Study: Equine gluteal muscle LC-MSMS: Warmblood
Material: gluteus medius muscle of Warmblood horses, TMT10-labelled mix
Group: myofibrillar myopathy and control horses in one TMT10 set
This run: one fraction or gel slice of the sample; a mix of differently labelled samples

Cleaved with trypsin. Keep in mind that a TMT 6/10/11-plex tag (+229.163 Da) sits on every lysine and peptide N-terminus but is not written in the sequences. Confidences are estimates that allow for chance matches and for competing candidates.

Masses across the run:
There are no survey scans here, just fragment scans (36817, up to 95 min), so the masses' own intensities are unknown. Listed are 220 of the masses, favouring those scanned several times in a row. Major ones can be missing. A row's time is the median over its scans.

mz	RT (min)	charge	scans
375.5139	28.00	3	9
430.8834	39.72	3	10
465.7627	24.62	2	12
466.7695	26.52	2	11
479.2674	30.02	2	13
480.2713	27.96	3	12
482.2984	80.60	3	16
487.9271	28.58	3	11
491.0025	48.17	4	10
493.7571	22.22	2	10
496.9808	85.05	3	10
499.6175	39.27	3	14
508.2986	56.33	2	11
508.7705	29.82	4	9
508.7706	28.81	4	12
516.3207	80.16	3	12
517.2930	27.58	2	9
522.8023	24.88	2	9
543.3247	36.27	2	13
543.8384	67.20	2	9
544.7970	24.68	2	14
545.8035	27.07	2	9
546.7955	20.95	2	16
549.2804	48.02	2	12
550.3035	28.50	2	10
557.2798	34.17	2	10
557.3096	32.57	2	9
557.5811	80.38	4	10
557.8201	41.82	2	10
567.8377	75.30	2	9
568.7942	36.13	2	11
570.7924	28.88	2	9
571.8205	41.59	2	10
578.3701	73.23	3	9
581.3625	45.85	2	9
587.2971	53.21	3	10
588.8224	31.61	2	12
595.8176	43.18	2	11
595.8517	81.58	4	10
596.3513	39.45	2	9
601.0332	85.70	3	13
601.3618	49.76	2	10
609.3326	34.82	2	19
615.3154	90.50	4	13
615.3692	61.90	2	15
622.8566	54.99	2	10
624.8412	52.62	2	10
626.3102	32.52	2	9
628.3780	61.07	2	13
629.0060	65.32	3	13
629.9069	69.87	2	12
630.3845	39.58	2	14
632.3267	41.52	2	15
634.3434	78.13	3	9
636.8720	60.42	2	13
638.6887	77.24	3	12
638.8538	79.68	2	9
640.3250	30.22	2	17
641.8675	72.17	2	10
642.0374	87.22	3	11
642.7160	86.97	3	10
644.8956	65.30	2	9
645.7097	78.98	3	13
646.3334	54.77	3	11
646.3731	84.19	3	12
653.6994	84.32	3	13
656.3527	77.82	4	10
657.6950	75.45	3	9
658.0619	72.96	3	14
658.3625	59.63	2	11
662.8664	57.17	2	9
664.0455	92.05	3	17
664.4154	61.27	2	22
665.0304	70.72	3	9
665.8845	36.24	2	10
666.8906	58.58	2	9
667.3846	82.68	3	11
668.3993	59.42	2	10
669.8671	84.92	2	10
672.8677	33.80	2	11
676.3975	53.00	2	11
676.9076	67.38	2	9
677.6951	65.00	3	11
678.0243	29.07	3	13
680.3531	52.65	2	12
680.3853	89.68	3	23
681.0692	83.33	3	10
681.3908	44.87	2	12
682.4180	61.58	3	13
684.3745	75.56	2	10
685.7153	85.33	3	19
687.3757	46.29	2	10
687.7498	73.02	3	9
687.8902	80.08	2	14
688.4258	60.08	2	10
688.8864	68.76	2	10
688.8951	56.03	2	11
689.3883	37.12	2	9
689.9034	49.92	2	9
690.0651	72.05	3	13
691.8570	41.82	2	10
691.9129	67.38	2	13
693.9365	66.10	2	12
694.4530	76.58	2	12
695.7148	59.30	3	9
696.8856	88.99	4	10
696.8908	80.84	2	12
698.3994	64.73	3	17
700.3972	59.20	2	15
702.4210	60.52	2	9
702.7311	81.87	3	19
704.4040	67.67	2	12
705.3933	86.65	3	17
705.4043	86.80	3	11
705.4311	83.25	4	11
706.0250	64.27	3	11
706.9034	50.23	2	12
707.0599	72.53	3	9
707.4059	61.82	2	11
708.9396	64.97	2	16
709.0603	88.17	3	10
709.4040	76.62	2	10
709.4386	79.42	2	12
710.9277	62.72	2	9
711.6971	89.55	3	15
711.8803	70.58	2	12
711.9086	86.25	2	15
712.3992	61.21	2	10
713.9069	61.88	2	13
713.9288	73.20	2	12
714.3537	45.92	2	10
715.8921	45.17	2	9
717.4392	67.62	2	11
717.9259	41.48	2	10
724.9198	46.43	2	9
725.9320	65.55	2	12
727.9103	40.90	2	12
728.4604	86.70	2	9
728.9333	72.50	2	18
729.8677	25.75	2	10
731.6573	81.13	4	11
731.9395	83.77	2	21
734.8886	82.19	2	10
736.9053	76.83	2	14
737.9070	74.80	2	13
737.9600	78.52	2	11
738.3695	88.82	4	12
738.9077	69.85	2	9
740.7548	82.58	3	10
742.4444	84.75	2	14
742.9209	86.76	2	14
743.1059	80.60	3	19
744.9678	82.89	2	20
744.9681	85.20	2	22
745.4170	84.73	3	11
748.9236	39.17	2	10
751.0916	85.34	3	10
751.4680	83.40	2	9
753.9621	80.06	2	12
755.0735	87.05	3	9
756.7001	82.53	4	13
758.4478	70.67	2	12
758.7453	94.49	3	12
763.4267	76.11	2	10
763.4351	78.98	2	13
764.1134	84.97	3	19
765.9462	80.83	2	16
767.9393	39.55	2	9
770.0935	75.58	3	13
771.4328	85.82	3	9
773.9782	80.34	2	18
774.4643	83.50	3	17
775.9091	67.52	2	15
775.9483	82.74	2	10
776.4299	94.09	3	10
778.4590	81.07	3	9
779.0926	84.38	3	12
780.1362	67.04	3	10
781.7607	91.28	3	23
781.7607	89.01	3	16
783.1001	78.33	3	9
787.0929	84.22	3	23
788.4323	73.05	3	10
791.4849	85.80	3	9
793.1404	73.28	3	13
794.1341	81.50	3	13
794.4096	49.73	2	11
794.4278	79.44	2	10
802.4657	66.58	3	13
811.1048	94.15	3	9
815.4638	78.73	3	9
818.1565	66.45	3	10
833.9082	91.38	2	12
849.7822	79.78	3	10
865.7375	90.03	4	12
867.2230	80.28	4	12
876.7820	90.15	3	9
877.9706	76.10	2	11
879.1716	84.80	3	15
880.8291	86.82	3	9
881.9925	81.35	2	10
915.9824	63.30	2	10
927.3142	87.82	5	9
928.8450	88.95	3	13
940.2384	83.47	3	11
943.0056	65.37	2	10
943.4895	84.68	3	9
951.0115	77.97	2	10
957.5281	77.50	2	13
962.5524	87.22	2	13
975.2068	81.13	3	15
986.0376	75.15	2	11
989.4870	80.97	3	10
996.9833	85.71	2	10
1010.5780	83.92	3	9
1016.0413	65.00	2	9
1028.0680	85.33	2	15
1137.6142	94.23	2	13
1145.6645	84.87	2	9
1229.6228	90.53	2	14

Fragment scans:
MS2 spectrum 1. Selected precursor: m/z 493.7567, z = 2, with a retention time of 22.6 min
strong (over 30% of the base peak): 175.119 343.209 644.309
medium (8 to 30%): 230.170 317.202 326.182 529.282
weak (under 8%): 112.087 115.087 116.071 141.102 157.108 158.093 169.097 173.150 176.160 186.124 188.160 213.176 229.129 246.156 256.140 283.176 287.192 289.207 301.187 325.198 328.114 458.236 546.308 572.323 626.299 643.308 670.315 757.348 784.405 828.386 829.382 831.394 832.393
Proposed sequence: SPDDPAR
Confidence: very high
From: Beta-enolase (ENO3, F7C959)
Matched peaks: 175.119 [y1], 246.156 [y2], 343.209 [y3], 458.236 [y4], 670.315 [y6], 317.202 [b1], 529.282 [b3], 644.309 [b4], 157.108 [y1-H2O], 158.093 [y1-NH3], 229.129 [y2-NH3], 325.198 [y3-H2O], 326.182 [y3-NH3], 626.299 [b4-H2O], 289.207 [a1], 141.102 [int PA-CO], 169.097 [int PA], 328.114 [int PDD], 112.087 [imm(R-NH3)], 230.170 [whole tag]

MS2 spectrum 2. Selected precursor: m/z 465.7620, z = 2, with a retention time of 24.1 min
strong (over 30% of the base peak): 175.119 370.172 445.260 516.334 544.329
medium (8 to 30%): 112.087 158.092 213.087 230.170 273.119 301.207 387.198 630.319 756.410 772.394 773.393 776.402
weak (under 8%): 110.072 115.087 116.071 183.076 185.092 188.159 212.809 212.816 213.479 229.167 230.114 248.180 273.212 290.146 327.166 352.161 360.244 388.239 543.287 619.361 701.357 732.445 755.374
Proposed sequence: ASGVPDR
Confidence: very high
From: Immmunoglobulin lambda light chain variable region (IGL, A0A0A1E6K4)
Matched peaks: 175.119 [y1], 290.146 [y2], 387.198 [y3], 543.287 [y5], 630.319 [y6], 301.207 [b1], 388.239 [b2], 445.260 [b3], 544.329 [b4], 756.410 [b6], 158.092 [y1-NH3], 273.119 [y2-NH3], 370.172 [y3-NH3], 273.212 [a1], 360.244 [a2], 516.334 [a4], 185.092 [int PD-CO], 213.087 [int PD], 112.087 [imm(R-NH3)], 230.170 [whole tag]

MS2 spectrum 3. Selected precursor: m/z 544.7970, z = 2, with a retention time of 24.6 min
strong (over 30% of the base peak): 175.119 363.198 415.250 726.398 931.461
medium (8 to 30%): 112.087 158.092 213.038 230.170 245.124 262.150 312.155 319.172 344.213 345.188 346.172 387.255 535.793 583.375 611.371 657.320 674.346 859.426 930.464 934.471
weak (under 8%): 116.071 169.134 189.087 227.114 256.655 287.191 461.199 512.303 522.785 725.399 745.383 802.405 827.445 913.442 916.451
Proposed sequence: GGAPVDTSR
Confidence: very high
From: Myosin-binding protein C, fast-type (MYBPC2, A0A9L0SFH1)
Matched peaks: 175.119 [y1], 262.150 [y2], 363.198 [y3], 674.346 [y6], 745.383 [y7], 802.405 [y8], 287.191 [b1], 344.213 [b2], 415.250 [b3], 512.303 [b4], 611.371 [b5], 726.398 [b6], 827.445 [b7], 158.092 [y1-NH3], 245.124 [y2-NH3], 345.188 [y3-H2O], 346.172 [y3-NH3], 461.199 [y4-NH3], 657.320 [y6-NH3], 387.255 [a3], 583.375 [a5], 535.793 [p-H2O²⁺], 189.087 [int TS], 312.155 [int PVD], 112.087 [imm(R-NH3)], 230.170 [whole tag]

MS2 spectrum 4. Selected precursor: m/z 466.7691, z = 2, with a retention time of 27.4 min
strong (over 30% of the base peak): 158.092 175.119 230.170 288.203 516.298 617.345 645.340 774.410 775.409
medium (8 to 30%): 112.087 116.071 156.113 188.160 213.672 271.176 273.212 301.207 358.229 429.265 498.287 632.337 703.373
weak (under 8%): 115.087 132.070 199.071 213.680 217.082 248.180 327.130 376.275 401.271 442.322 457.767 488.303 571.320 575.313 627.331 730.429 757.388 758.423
Proposed sequence: AGASELR
Confidence: very high
From: Heat shock protein beta-2 (HSPB2, A0A9L0R5U7)
Matched peaks: 175.119 [y1], 288.203 [y2], 575.313 [y5], 632.337 [y6], 301.207 [b1], 358.229 [b2], 429.265 [b3], 516.298 [b4], 645.340 [b5], 758.423 [b6], 158.092 [y1-NH3], 271.176 [y2-NH3], 498.287 [b4-H2O], 627.331 [b5-H2O], 273.212 [a1], 401.271 [a3], 488.303 [a4], 617.345 [a5], 730.429 [a6], 457.767 [p-H2O²⁺], 199.071 [int SE-H2O], 217.082 [int SE], 112.087 [imm(R-NH3)], 230.170 [whole tag]

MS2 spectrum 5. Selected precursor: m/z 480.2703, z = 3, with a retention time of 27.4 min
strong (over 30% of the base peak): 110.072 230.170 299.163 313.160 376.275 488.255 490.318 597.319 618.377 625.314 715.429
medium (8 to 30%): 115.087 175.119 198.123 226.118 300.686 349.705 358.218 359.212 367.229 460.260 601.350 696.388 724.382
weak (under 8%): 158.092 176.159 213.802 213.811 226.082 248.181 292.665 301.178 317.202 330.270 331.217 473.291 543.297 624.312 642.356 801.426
Proposed sequence: EEHVPQNK
Confidence: very high
From: L-lactate dehydrogenase (LDHA, A0A9L0S7B8)
Matched peaks: 376.275 [y1], 490.318 [y2], 618.377 [y3], 715.429 [y4], 358.218 [y4²⁺], 359.212 [b1], 488.255 [b2], 625.314 [b3], 313.160 [b3²⁺], 724.382 [b4], 473.291 [y2-NH3], 601.350 [y3-NH3], 301.178 [y3-NH3²⁺], 349.705 [y4-NH3²⁺], 331.217 [a1], 460.260 [a2], 597.319 [a3], 696.388 [a4], 198.123 [int PQ-CO], 226.118 [int PQ], 110.072 [imm(H)], 230.170 [whole tag]

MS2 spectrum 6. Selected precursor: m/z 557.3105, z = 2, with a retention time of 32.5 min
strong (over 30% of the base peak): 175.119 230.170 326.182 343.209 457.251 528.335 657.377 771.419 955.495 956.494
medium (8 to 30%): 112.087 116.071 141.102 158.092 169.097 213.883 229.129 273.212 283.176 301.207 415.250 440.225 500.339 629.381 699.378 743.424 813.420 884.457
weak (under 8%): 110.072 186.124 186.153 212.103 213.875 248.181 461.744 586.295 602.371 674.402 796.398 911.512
Proposed sequence: ANLENPAR
Confidence: very high
From: Dihydrolipoamide acetyltransferase component of pyruvate dehydrogenase complex (PDHX, A0A3Q2H4F7)
Matched peaks: 175.119 [y1], 343.209 [y3], 457.251 [y4], 229.129 [y4²⁺], 586.295 [y5], 699.378 [y6], 813.420 [y7], 301.207 [b1], 415.250 [b2], 528.335 [b3], 657.377 [b4], 771.419 [b5], 158.092 [y1-NH3], 326.182 [y3-NH3], 440.225 [y4-NH3], 796.398 [y7-NH3], 273.212 [a1], 500.339 [a3], 629.381 [a4], 743.424 [a5], 141.102 [int PA-CO], 169.097 [int PA], 212.103 [int NP], 112.087 [imm(R-NH3)], 230.170 [whole tag]

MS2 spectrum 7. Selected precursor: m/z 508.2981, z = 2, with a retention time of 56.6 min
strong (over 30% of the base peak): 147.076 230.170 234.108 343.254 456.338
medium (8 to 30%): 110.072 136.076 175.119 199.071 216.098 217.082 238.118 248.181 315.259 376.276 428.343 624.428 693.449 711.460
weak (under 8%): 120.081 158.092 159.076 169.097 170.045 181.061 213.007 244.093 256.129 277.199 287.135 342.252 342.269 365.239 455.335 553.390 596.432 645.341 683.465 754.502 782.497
Proposed sequence: LIPASASQ
Confidence: very high
From: Myomesin 2 (MYOM2, F7AS17)
Matched peaks: 147.076 [y1], 234.108 [y2], 343.254 [b1], 456.338 [b2], 553.390 [b3], 624.428 [b4], 711.460 [b5], 782.497 [b6], 216.098 [y2-H2O], 217.082 [y2-NH3], 287.135 [y3-H2O], 693.449 [b5-H2O], 315.259 [a1], 428.343 [a2], 596.432 [a4], 683.465 [a5], 754.502 [a6], 159.076 [int AS], 169.097 [int PA], 238.118 [int PAS-H2O], 256.129 [int PAS], 230.170 [whole tag]

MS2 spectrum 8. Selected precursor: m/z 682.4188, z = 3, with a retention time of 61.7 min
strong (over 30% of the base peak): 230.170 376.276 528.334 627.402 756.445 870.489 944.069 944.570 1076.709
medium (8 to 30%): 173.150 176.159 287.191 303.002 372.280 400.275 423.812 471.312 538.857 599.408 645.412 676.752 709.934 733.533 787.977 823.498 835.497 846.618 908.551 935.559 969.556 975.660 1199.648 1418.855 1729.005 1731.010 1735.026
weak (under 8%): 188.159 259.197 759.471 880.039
Proposed sequence: GLAGVENVTELKK
Confidence: very high
From: Alpha-1,4 glucan phosphorylase (PYGM, B9A9U9)
Matched peaks: 376.276 [y1], 733.533 [y2], 846.618 [y3], 423.812 [y3²⁺], 975.660 [y4], 1076.709 [y5], 538.857 [y5²⁺], 645.412 [y7²⁺], 1418.855 [y8], 709.934 [y8²⁺], 759.471 [y9²⁺], 787.977 [y10²⁺], 823.498 [y11²⁺], 880.039 [y12²⁺], 287.191 [b1], 400.275 [b2], 471.312 [b3], 528.334 [b4], 627.402 [b5], 756.445 [b6], 870.489 [b7], 969.556 [b8], 1199.648 [b10], 835.497 [b12²⁺], 259.197 [a1], 372.280 [a2], 599.408 [a5], 676.752 [p-NH3³⁺], 230.170 [whole tag]

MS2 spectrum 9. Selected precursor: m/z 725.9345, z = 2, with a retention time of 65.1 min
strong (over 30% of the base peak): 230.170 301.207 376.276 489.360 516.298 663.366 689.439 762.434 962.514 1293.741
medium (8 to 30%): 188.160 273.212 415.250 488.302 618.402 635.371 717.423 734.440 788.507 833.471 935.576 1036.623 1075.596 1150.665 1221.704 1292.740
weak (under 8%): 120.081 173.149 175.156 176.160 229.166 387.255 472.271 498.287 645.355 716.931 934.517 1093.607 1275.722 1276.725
Proposed sequence: ANTFVAELK
Confidence: very high
From: Malate dehydrogenase (MDH2, F6TYW4)
Matched peaks: 376.276 [y1], 489.360 [y2], 618.402 [y3], 689.439 [y4], 788.507 [y5], 935.576 [y6], 1036.623 [y7], 1150.665 [y8], 301.207 [b1], 415.250 [b2], 516.298 [b3], 663.366 [b4], 762.434 [b5], 833.471 [b6], 962.514 [b7], 1075.596 [b8], 498.287 [b3-H2O], 645.355 [b4-H2O], 273.212 [a1], 387.255 [a2], 488.302 [a3], 635.371 [a4], 734.440 [a5], 934.517 [a7], 716.931 [p-H2O²⁺], 717.423 [p-NH3²⁺], 120.081 [imm(F)], 230.170 [whole tag]

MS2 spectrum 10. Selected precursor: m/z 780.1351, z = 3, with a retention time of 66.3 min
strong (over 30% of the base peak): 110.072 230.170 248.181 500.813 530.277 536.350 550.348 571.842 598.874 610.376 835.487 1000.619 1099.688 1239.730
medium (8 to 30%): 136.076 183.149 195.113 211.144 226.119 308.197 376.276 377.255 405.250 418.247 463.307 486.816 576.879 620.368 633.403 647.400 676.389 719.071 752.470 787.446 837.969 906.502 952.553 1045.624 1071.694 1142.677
Proposed sequence: GQDIKVPPPLPQFSK
Confidence: very high
From: Creatine kinase S-type, mitochondrial (CKMT2, F6X8T2)
Matched peaks: 376.276 [y1], 463.307 [y2], 610.376 [y3], 835.487 [y5], 418.247 [y5²⁺], 1045.624 [y7], 1142.677 [y8], 571.842 [y8²⁺], 1239.730 [y9], 620.368 [y9²⁺], 530.277 [b3], 1000.619 [b5], 500.813 [b5²⁺], 1099.688 [b6], 550.348 [b6²⁺], 598.874 [b7²⁺], 647.400 [b8²⁺], 752.470 [b10²⁺], 1071.694 [a6], 183.149 [int PL-CO], 195.113 [int PP], 211.144 [int PL], 226.119 [int PQ], 308.197 [int PPL], 405.250 [int PPPL], 230.170 [whole tag]

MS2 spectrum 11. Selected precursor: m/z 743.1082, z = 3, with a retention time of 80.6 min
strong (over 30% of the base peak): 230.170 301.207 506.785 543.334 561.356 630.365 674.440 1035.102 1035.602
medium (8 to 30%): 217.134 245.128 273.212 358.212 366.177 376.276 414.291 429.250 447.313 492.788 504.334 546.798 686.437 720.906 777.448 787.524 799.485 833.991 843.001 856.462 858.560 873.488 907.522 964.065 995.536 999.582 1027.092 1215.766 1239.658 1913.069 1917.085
Proposed sequence: ALESPERPFLAILGGAK
Confidence: very high
From: Phosphoglycerate kinase 1 (PGK1, P00559)
Matched peaks: 376.276 [y1], 447.313 [y2], 504.334 [y3], 561.356 [y4], 674.440 [y5], 787.524 [y6], 858.560 [y7], 1215.766 [y10], 686.437 [y11²⁺], 799.485 [y13²⁺], 843.001 [y14²⁺], 907.522 [y15²⁺], 964.065 [y16²⁺], 301.207 [b1], 414.291 [b2], 543.334 [b3], 630.365 [b4], 856.462 [b6], 506.785 [b7²⁺], 720.906 [b11²⁺], 777.448 [b12²⁺], 833.991 [b13²⁺], 995.536 [b7-NH3], 546.798 [b8-NH3²⁺], 1239.658 [b9-NH3], 273.212 [a1], 217.134 [int PF-CO], 245.128 [int PF], 358.212 [int PFL], 429.250 [int PFLA], 230.170 [whole tag]

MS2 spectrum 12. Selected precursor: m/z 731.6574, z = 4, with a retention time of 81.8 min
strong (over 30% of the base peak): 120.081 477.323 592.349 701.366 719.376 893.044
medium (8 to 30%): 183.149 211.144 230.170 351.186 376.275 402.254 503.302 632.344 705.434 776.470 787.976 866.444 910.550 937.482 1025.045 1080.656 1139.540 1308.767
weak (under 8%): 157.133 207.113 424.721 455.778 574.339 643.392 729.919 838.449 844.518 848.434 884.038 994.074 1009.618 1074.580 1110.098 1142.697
Proposed sequence: TATESFASDPILYRPVAVALDTK
Confidence: very high
From: Pyruvate kinase (PKM, A0A5F5PZ03)
Matched peaks: 376.275 [y1], 477.323 [y2], 592.349 [y3], 705.434 [y4], 776.470 [y5], 1142.697 [y9], 787.976 [y12²⁺], 844.518 [y13²⁺], 893.044 [y14²⁺], 994.074 [y16²⁺], 402.254 [b2], 503.302 [b3], 632.344 [b4], 719.376 [b5], 866.444 [b6], 937.482 [b7], 1139.540 [b9], 1025.045 [b17²⁺], 1074.580 [b18²⁺], 1110.098 [b19²⁺], 574.339 [y3-H2O], 884.038 [y14-H2O²⁺], 701.366 [b5-H2O], 848.434 [b6-H2O], 838.449 [a6], 183.149 [int PI-CO], 211.144 [int PI], 643.392 [int PILYR], 120.081 [imm(F)], 230.170 [whole tag]

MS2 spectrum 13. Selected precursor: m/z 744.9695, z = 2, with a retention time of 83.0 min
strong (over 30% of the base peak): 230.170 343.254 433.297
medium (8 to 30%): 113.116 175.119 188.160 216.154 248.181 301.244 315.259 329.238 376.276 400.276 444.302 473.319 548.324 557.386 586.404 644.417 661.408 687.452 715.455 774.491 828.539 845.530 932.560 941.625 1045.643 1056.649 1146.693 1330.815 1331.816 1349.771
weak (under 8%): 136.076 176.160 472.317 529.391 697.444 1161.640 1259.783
Proposed sequence: LTLSALLDGK
Confidence: low
Alternative assignments: LTLSALIDGK [low]
From: Non-selective voltage-gated ion channel VDAC1 (VDAC1, A0A9L0RQ54)
Matched peaks, taking the likeliest candidate: 376.276 [y1], 433.297 [y2], 548.324 [y3], 661.408 [y4], 774.491 [y5], 845.530 [y6], 932.560 [y7], 1045.643 [y8], 1146.693 [y9], 343.254 [b1], 444.302 [b2], 557.386 [b3], 644.417 [b4], 715.455 [b5], 828.539 [b6], 941.625 [b7], 1056.649 [b8], 697.444 [b5-H2O], 315.259 [a1], 529.391 [a3], 687.452 [a5], 230.170 [whole tag]

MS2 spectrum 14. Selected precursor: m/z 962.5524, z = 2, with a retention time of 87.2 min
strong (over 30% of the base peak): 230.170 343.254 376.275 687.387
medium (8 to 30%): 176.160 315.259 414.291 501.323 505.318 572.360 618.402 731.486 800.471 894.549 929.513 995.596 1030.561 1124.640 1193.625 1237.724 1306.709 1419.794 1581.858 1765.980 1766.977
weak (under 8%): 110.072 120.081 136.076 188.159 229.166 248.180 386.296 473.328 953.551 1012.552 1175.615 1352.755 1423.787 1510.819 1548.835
Proposed sequence: LASADIETYLLEK
Confidence: very high
From: Myosin-1 (MYH1, Q8MJV0) (or a close relative)
Matched peaks: 376.275 [y1], 505.318 [y2], 618.402 [y3], 731.486 [y4], 894.549 [y5], 995.596 [y6], 1124.640 [y7], 1237.724 [y8], 1352.755 [y9], 1423.787 [y10], 1510.819 [y11], 1581.858 [y12], 343.254 [b1], 414.291 [b2], 501.323 [b3], 572.360 [b4], 687.387 [b5], 800.471 [b6], 929.513 [b7], 1030.561 [b8], 1193.625 [b9], 1306.709 [b10], 1419.794 [b11], 1548.835 [b12], 1012.552 [b8-H2O], 1175.615 [b9-H2O], 315.259 [a1], 386.296 [a2], 473.328 [a3], 953.551 [p-H2O²⁺], 136.076 [imm(Y)], 230.170 [whole tag]

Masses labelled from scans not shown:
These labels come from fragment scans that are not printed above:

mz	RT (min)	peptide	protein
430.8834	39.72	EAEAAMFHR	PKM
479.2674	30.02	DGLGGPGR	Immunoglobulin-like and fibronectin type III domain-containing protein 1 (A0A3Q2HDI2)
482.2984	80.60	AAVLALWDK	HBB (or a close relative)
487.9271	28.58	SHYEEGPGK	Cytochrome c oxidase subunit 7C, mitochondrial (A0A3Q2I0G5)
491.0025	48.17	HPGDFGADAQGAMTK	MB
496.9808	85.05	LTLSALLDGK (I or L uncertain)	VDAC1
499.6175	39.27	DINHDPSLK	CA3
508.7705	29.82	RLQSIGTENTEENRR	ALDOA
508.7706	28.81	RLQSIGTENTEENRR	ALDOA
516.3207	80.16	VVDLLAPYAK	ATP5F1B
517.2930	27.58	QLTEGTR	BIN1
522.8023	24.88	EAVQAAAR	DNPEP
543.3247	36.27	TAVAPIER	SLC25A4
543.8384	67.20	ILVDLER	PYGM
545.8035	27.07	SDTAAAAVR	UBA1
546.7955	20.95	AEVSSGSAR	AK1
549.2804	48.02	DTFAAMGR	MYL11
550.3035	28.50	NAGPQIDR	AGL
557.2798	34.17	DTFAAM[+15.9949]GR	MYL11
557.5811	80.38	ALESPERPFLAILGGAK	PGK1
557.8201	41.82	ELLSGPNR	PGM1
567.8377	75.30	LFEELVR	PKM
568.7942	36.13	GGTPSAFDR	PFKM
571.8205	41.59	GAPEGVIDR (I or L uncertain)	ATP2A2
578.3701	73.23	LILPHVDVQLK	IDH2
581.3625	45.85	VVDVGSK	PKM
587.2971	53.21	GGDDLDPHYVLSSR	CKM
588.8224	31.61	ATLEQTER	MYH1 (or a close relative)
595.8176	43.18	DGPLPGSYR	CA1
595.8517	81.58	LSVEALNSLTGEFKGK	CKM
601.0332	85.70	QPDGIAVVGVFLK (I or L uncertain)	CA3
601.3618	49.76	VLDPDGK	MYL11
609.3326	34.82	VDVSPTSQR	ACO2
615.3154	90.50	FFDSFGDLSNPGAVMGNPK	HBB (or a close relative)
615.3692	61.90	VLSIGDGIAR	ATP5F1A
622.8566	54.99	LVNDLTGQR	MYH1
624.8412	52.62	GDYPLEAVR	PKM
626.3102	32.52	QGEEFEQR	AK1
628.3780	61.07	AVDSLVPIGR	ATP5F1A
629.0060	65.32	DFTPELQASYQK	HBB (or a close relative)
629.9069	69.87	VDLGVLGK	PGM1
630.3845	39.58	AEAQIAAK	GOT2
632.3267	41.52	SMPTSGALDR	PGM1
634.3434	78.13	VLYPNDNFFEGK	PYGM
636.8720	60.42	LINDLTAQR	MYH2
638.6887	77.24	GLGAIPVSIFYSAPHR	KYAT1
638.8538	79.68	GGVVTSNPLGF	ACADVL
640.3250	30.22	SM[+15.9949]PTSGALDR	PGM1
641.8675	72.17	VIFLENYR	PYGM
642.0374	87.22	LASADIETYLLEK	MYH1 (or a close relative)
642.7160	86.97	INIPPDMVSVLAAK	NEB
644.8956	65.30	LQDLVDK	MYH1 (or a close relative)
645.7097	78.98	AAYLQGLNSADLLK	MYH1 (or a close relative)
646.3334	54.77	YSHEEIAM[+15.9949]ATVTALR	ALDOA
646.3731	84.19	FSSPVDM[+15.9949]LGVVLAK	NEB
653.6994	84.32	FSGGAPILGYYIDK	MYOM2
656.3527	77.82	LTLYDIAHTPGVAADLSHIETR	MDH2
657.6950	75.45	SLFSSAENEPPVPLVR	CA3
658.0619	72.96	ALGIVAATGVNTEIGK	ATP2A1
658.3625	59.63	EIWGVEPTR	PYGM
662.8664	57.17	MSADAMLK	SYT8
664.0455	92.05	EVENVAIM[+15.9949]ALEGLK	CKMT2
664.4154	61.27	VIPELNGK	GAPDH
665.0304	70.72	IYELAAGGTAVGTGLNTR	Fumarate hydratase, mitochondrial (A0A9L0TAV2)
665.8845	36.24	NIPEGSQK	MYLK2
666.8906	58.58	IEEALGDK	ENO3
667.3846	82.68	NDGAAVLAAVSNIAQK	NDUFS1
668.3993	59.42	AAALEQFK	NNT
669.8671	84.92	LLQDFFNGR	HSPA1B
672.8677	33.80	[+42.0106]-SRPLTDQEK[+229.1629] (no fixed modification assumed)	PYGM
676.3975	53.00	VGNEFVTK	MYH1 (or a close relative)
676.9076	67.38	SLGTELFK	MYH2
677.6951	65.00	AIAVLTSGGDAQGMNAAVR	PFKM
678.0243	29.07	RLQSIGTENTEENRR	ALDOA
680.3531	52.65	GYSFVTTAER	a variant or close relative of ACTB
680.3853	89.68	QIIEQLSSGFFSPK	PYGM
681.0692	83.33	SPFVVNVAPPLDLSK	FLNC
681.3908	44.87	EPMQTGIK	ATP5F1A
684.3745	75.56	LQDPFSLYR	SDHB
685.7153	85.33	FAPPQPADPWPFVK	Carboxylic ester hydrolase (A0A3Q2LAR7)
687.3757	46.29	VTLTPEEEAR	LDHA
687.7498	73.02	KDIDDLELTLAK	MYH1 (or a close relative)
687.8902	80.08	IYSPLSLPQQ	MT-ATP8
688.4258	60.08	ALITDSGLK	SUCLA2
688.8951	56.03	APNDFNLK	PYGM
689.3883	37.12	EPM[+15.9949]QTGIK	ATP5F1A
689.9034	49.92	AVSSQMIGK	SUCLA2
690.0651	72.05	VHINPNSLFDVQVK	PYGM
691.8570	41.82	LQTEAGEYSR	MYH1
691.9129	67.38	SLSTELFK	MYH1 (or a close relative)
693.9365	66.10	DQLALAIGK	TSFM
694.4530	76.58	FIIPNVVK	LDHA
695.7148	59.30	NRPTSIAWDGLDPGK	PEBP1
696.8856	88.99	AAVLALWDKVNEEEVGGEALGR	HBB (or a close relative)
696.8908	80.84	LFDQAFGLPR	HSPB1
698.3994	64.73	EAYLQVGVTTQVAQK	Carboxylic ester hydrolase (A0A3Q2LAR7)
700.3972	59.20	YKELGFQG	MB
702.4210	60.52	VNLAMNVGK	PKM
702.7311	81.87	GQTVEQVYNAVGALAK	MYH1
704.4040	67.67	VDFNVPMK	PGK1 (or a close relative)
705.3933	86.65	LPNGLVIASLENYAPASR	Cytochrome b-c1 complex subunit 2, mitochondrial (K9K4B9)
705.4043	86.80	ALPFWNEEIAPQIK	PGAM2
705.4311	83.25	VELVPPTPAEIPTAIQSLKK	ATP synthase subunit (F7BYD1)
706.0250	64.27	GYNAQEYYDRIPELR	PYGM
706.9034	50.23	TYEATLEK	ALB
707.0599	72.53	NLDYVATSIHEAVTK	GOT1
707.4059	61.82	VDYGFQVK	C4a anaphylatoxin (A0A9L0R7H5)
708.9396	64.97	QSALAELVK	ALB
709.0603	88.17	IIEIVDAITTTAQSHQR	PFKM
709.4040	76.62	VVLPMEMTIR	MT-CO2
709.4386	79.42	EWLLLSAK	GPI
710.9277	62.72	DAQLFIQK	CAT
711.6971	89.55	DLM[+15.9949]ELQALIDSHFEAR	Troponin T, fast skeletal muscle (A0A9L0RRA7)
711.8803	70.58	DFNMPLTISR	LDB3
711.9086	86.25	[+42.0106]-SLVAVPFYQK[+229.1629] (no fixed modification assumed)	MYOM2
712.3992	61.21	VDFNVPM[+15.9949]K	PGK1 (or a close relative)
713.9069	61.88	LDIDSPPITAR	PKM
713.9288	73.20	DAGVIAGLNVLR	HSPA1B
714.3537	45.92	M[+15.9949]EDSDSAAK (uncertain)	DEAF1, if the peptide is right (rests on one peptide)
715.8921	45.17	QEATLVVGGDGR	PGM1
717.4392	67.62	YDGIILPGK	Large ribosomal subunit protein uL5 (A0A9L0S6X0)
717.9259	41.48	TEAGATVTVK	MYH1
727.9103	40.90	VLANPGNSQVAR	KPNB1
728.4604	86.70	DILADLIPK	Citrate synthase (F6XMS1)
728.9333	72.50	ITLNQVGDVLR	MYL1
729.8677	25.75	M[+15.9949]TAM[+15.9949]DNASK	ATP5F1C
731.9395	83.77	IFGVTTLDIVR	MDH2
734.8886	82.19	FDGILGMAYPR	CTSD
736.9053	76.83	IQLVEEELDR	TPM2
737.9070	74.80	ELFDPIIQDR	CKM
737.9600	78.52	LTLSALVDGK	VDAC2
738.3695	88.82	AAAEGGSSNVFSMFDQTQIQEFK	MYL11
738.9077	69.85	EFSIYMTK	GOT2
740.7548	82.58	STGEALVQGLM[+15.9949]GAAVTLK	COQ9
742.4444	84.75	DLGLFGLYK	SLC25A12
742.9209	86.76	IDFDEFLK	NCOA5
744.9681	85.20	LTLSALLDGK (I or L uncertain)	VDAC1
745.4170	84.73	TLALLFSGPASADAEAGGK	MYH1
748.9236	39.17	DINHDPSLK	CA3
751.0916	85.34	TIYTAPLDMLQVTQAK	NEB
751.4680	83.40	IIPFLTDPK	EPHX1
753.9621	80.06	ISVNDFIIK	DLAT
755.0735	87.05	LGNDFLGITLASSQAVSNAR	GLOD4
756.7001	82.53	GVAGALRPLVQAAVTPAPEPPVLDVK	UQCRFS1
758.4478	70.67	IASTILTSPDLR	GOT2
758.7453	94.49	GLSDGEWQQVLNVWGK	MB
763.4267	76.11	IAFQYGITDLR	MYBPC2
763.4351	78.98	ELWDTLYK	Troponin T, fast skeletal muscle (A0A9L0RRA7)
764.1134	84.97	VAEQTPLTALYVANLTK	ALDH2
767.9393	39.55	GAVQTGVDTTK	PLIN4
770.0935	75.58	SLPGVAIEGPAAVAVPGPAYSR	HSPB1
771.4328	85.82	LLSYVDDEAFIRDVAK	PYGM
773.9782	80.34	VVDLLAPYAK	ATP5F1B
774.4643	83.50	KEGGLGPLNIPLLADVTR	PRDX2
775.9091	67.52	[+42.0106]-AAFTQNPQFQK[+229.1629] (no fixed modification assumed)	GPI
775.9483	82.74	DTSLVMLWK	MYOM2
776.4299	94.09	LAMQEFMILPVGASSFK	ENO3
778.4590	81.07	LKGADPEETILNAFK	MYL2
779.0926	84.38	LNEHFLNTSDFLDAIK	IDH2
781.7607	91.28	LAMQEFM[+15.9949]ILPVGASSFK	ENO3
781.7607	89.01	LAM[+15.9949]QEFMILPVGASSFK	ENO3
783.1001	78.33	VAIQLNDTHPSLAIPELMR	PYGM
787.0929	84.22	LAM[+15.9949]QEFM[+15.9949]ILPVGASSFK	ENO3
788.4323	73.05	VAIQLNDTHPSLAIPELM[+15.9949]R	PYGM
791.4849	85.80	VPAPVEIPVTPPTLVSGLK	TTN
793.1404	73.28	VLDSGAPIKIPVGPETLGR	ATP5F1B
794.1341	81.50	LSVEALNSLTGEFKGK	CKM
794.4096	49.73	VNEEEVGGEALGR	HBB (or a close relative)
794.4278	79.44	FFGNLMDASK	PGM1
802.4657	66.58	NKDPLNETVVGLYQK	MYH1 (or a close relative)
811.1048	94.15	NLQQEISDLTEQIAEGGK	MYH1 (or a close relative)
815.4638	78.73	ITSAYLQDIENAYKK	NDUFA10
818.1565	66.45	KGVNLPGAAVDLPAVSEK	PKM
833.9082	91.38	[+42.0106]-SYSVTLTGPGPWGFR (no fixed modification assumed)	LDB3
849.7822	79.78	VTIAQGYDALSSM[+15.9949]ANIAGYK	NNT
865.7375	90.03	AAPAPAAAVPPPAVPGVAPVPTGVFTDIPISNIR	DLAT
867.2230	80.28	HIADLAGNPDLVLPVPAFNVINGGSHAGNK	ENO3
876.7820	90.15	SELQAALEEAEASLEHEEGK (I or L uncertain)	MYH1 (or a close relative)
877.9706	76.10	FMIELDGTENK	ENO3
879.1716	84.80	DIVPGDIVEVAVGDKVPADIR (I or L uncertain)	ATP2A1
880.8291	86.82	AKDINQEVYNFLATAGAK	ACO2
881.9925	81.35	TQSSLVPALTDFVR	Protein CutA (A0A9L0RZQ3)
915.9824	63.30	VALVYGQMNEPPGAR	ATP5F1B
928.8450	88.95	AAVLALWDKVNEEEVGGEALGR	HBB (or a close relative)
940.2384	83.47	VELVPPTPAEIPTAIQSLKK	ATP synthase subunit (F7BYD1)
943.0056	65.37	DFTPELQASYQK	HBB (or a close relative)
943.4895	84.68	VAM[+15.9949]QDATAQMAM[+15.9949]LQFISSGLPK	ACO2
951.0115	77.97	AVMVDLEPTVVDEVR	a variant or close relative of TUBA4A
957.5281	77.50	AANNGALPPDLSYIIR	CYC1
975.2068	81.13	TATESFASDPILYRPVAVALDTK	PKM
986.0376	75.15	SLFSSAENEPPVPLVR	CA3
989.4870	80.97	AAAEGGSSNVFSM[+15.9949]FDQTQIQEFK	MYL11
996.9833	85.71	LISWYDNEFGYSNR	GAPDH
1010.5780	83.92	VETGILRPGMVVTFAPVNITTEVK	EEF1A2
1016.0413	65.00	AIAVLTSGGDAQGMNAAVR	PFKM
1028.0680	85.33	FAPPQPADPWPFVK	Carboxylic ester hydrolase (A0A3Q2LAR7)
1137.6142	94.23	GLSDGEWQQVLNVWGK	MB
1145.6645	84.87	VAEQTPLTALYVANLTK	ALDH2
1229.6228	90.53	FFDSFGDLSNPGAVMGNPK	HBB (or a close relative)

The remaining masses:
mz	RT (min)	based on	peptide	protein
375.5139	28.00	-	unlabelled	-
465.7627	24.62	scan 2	ASGVPDR	IGL
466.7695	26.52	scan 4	AGASELR	HSPB2
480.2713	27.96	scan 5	EEHVPQNK	LDHA
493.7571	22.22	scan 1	SPDDPAR	ENO3
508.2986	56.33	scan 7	LIPASASQ	MYOM2
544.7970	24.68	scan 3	GGAPVDTSR	MYBPC2
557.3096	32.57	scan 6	ANLENPAR	PDHX
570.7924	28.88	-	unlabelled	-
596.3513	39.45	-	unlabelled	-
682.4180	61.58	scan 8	GLAGVENVTELKK	PYGM
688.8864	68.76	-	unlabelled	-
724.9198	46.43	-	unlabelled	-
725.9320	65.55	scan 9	ANTFVAELK	MDH2
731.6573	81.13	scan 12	TATESFASDPILYRPVAVALDTK	PKM
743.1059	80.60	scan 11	ALESPERPFLAILGGAK	PGK1
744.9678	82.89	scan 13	LTLSALLDGK (I or L uncertain)	VDAC1
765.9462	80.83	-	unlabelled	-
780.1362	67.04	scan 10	GQDIKVPPPLPQFSK	CKMT2
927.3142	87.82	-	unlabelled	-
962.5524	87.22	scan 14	LASADIETYLLEK	MYH1 (or a close relative)

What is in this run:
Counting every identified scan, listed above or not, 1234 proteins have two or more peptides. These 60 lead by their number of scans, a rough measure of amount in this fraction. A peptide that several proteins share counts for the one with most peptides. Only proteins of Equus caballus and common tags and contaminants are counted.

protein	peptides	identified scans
Titin (TTN, A0A5F5PKC5)	699	1479
Myosin-1 (MYH1, Q8MJV0)	155	1203
Nebulin (NEB, F6U1P4)	306	897
Fructose-bisphosphate aldolase (ALDOA, A0A3Q2L254)	31	606
Alpha-1,4 glucan phosphorylase (PYGM, B9A9U9)	70	591
Creatine kinase M-type (CKM, F7BR99)	30	547
Beta-enolase (ENO3, F7C959)	32	533
Glyceraldehyde-3-phosphate dehydrogenase (GAPDH, A0A9L0SCR2)	17	505
Hemoglobin subunit beta (HBB, P02062)	14	488
Myoglobin (MB, P68082)	16	427
Myosin light chain 11 (MYL11, A0A9L0RRT1)	18	425
Pyruvate kinase (PKM, A0A5F5PZ03)	37	376
Hemoglobin subunit alpha (HBA, P01958)	11	348
Phosphoglucomutase-1 (PGM1, F6X8Q2)	32	326
Myomesin 2 (MYOM2, F7AS17)	66	306
Myosin-7 (MYH7, Q8MJU9)	91	295
Filamin C (FLNC, A0A3Q2HZB0)	83	288
Actin, cytoplasmic 1 (ACTB, P60708)	25	287
Triosephosphate isomerase (TPI1, F6TZS9)	18	284
Tropomyosin 2 (TPM2, A0A3Q2H546)	53	282
Phosphoglycerate kinase 1 (PGK1, P00559)	21	265
Immunoglobulin-like and fibronectin type III domain-containing protein 1 (A0A3Q2HDI2)	98	256
ATP-dependent 6-phosphofructokinase, muscle type (PFKM, Q867C9)	37	250
NAD(P) transhydrogenase, mitochondrial (NNT, A0A3Q2HMT7)	40	249
Myomesin-1 (MYOM1, A0A9L0SLX0)	71	248
Calcium-transporting ATPase (ATP2A1, A0A5F5PZQ9)	22	248
Phosphoglycerate mutase (PGAM2, A0A9L0SBP2)	18	233
ATP synthase subunit alpha (ATP5F1A, F6XUJ2)	30	230
Aconitate hydratase, mitochondrial (ACO2, A0A9L0RDF4)	36	226
Creatine kinase S-type, mitochondrial (CKMT2, F6X8T2)	15	224
H(+)-transporting two-sector ATPase (ATP5F1B, A0A9L0TKA3)	24	219
Plectin (PLEC, A0A9L0RSR0)	136	216
Myosin-binding protein C, fast-type (MYBPC2, A0A9L0SFH1)	53	212
Albumin (ALB, P35747)	22	210
L-lactate dehydrogenase (LDHA, A0A9L0S7B8)	22	210
Glycogen debranching enzyme (AGL, A8BQB4)	64	205
Actinin alpha 3 (ACTN3, E7D103)	49	204
Calcium-transporting ATPase (ATP2A2, Q257U4)	34	200
Carbonic anhydrase 3 (CA3, P07450)	18	196
Myosin-2 (MYH2, Q8MJV1)	39	189
Glutathione S-transferase (A0A3Q2I9R9)	19	183
Ryanodine receptor 1 (RYR1, A0A3Q2ID92)	82	182
Carboxylic ester hydrolase (LOC100051065, A0A3Q2LAR7)	22	175
Myosin light chain 1/3, skeletal muscle isoform (MYL1, F7AX54)	16	168
Trifunctional enzyme subunit alpha, mitochondrial (HADHA, A0A9L0R7T0)	28	154
Troponin T, fast skeletal muscle (A0A9L0RRA7)	24	154
Alpha-2-macroglobulin (A2M, F6RI47)	38	153
Glucose-6-phosphate isomerase (GPI, A0A9L0SXU9)	24	150
Non-selective voltage-gated ion channel VDAC1 (VDAC1, A0A9L0RQ54)	13	146
Cytochrome b-c1 complex subunit 2, mitochondrial (K9K4B9)	19	145
Malate dehydrogenase (MDH2, F6TYW4)	13	145
LIM domain binding 3 (LDB3, F6QY18)	18	140
2-oxoglutarate dehydrogenase complex component E1 (OGDH, F6WSE2)	39	133
Heat shock cognate 71 kDa protein (HSPA8, A2Q0Z1)	36	131
Aspartate aminotransferase, mitochondrial (GOT2, P08907)	20	131
Myosin-binding protein C, slow-type (MYBPC1, A0A3Q2L3W6)	40	124
Solute carrier family 25 member 12 (SLC25A12, F6Z6J3)	27	124
Heat shock protein family A (Hsp70) member 1B (HSPA1B, A0A9L0T578)	23	123
Adenylate kinase isoenzyme 1 (AK1, A0A3Q2IFY3)	15	122
Isocitrate dehydrogenase [NADP] (IDH2, A0A5F5PUT8)	19	117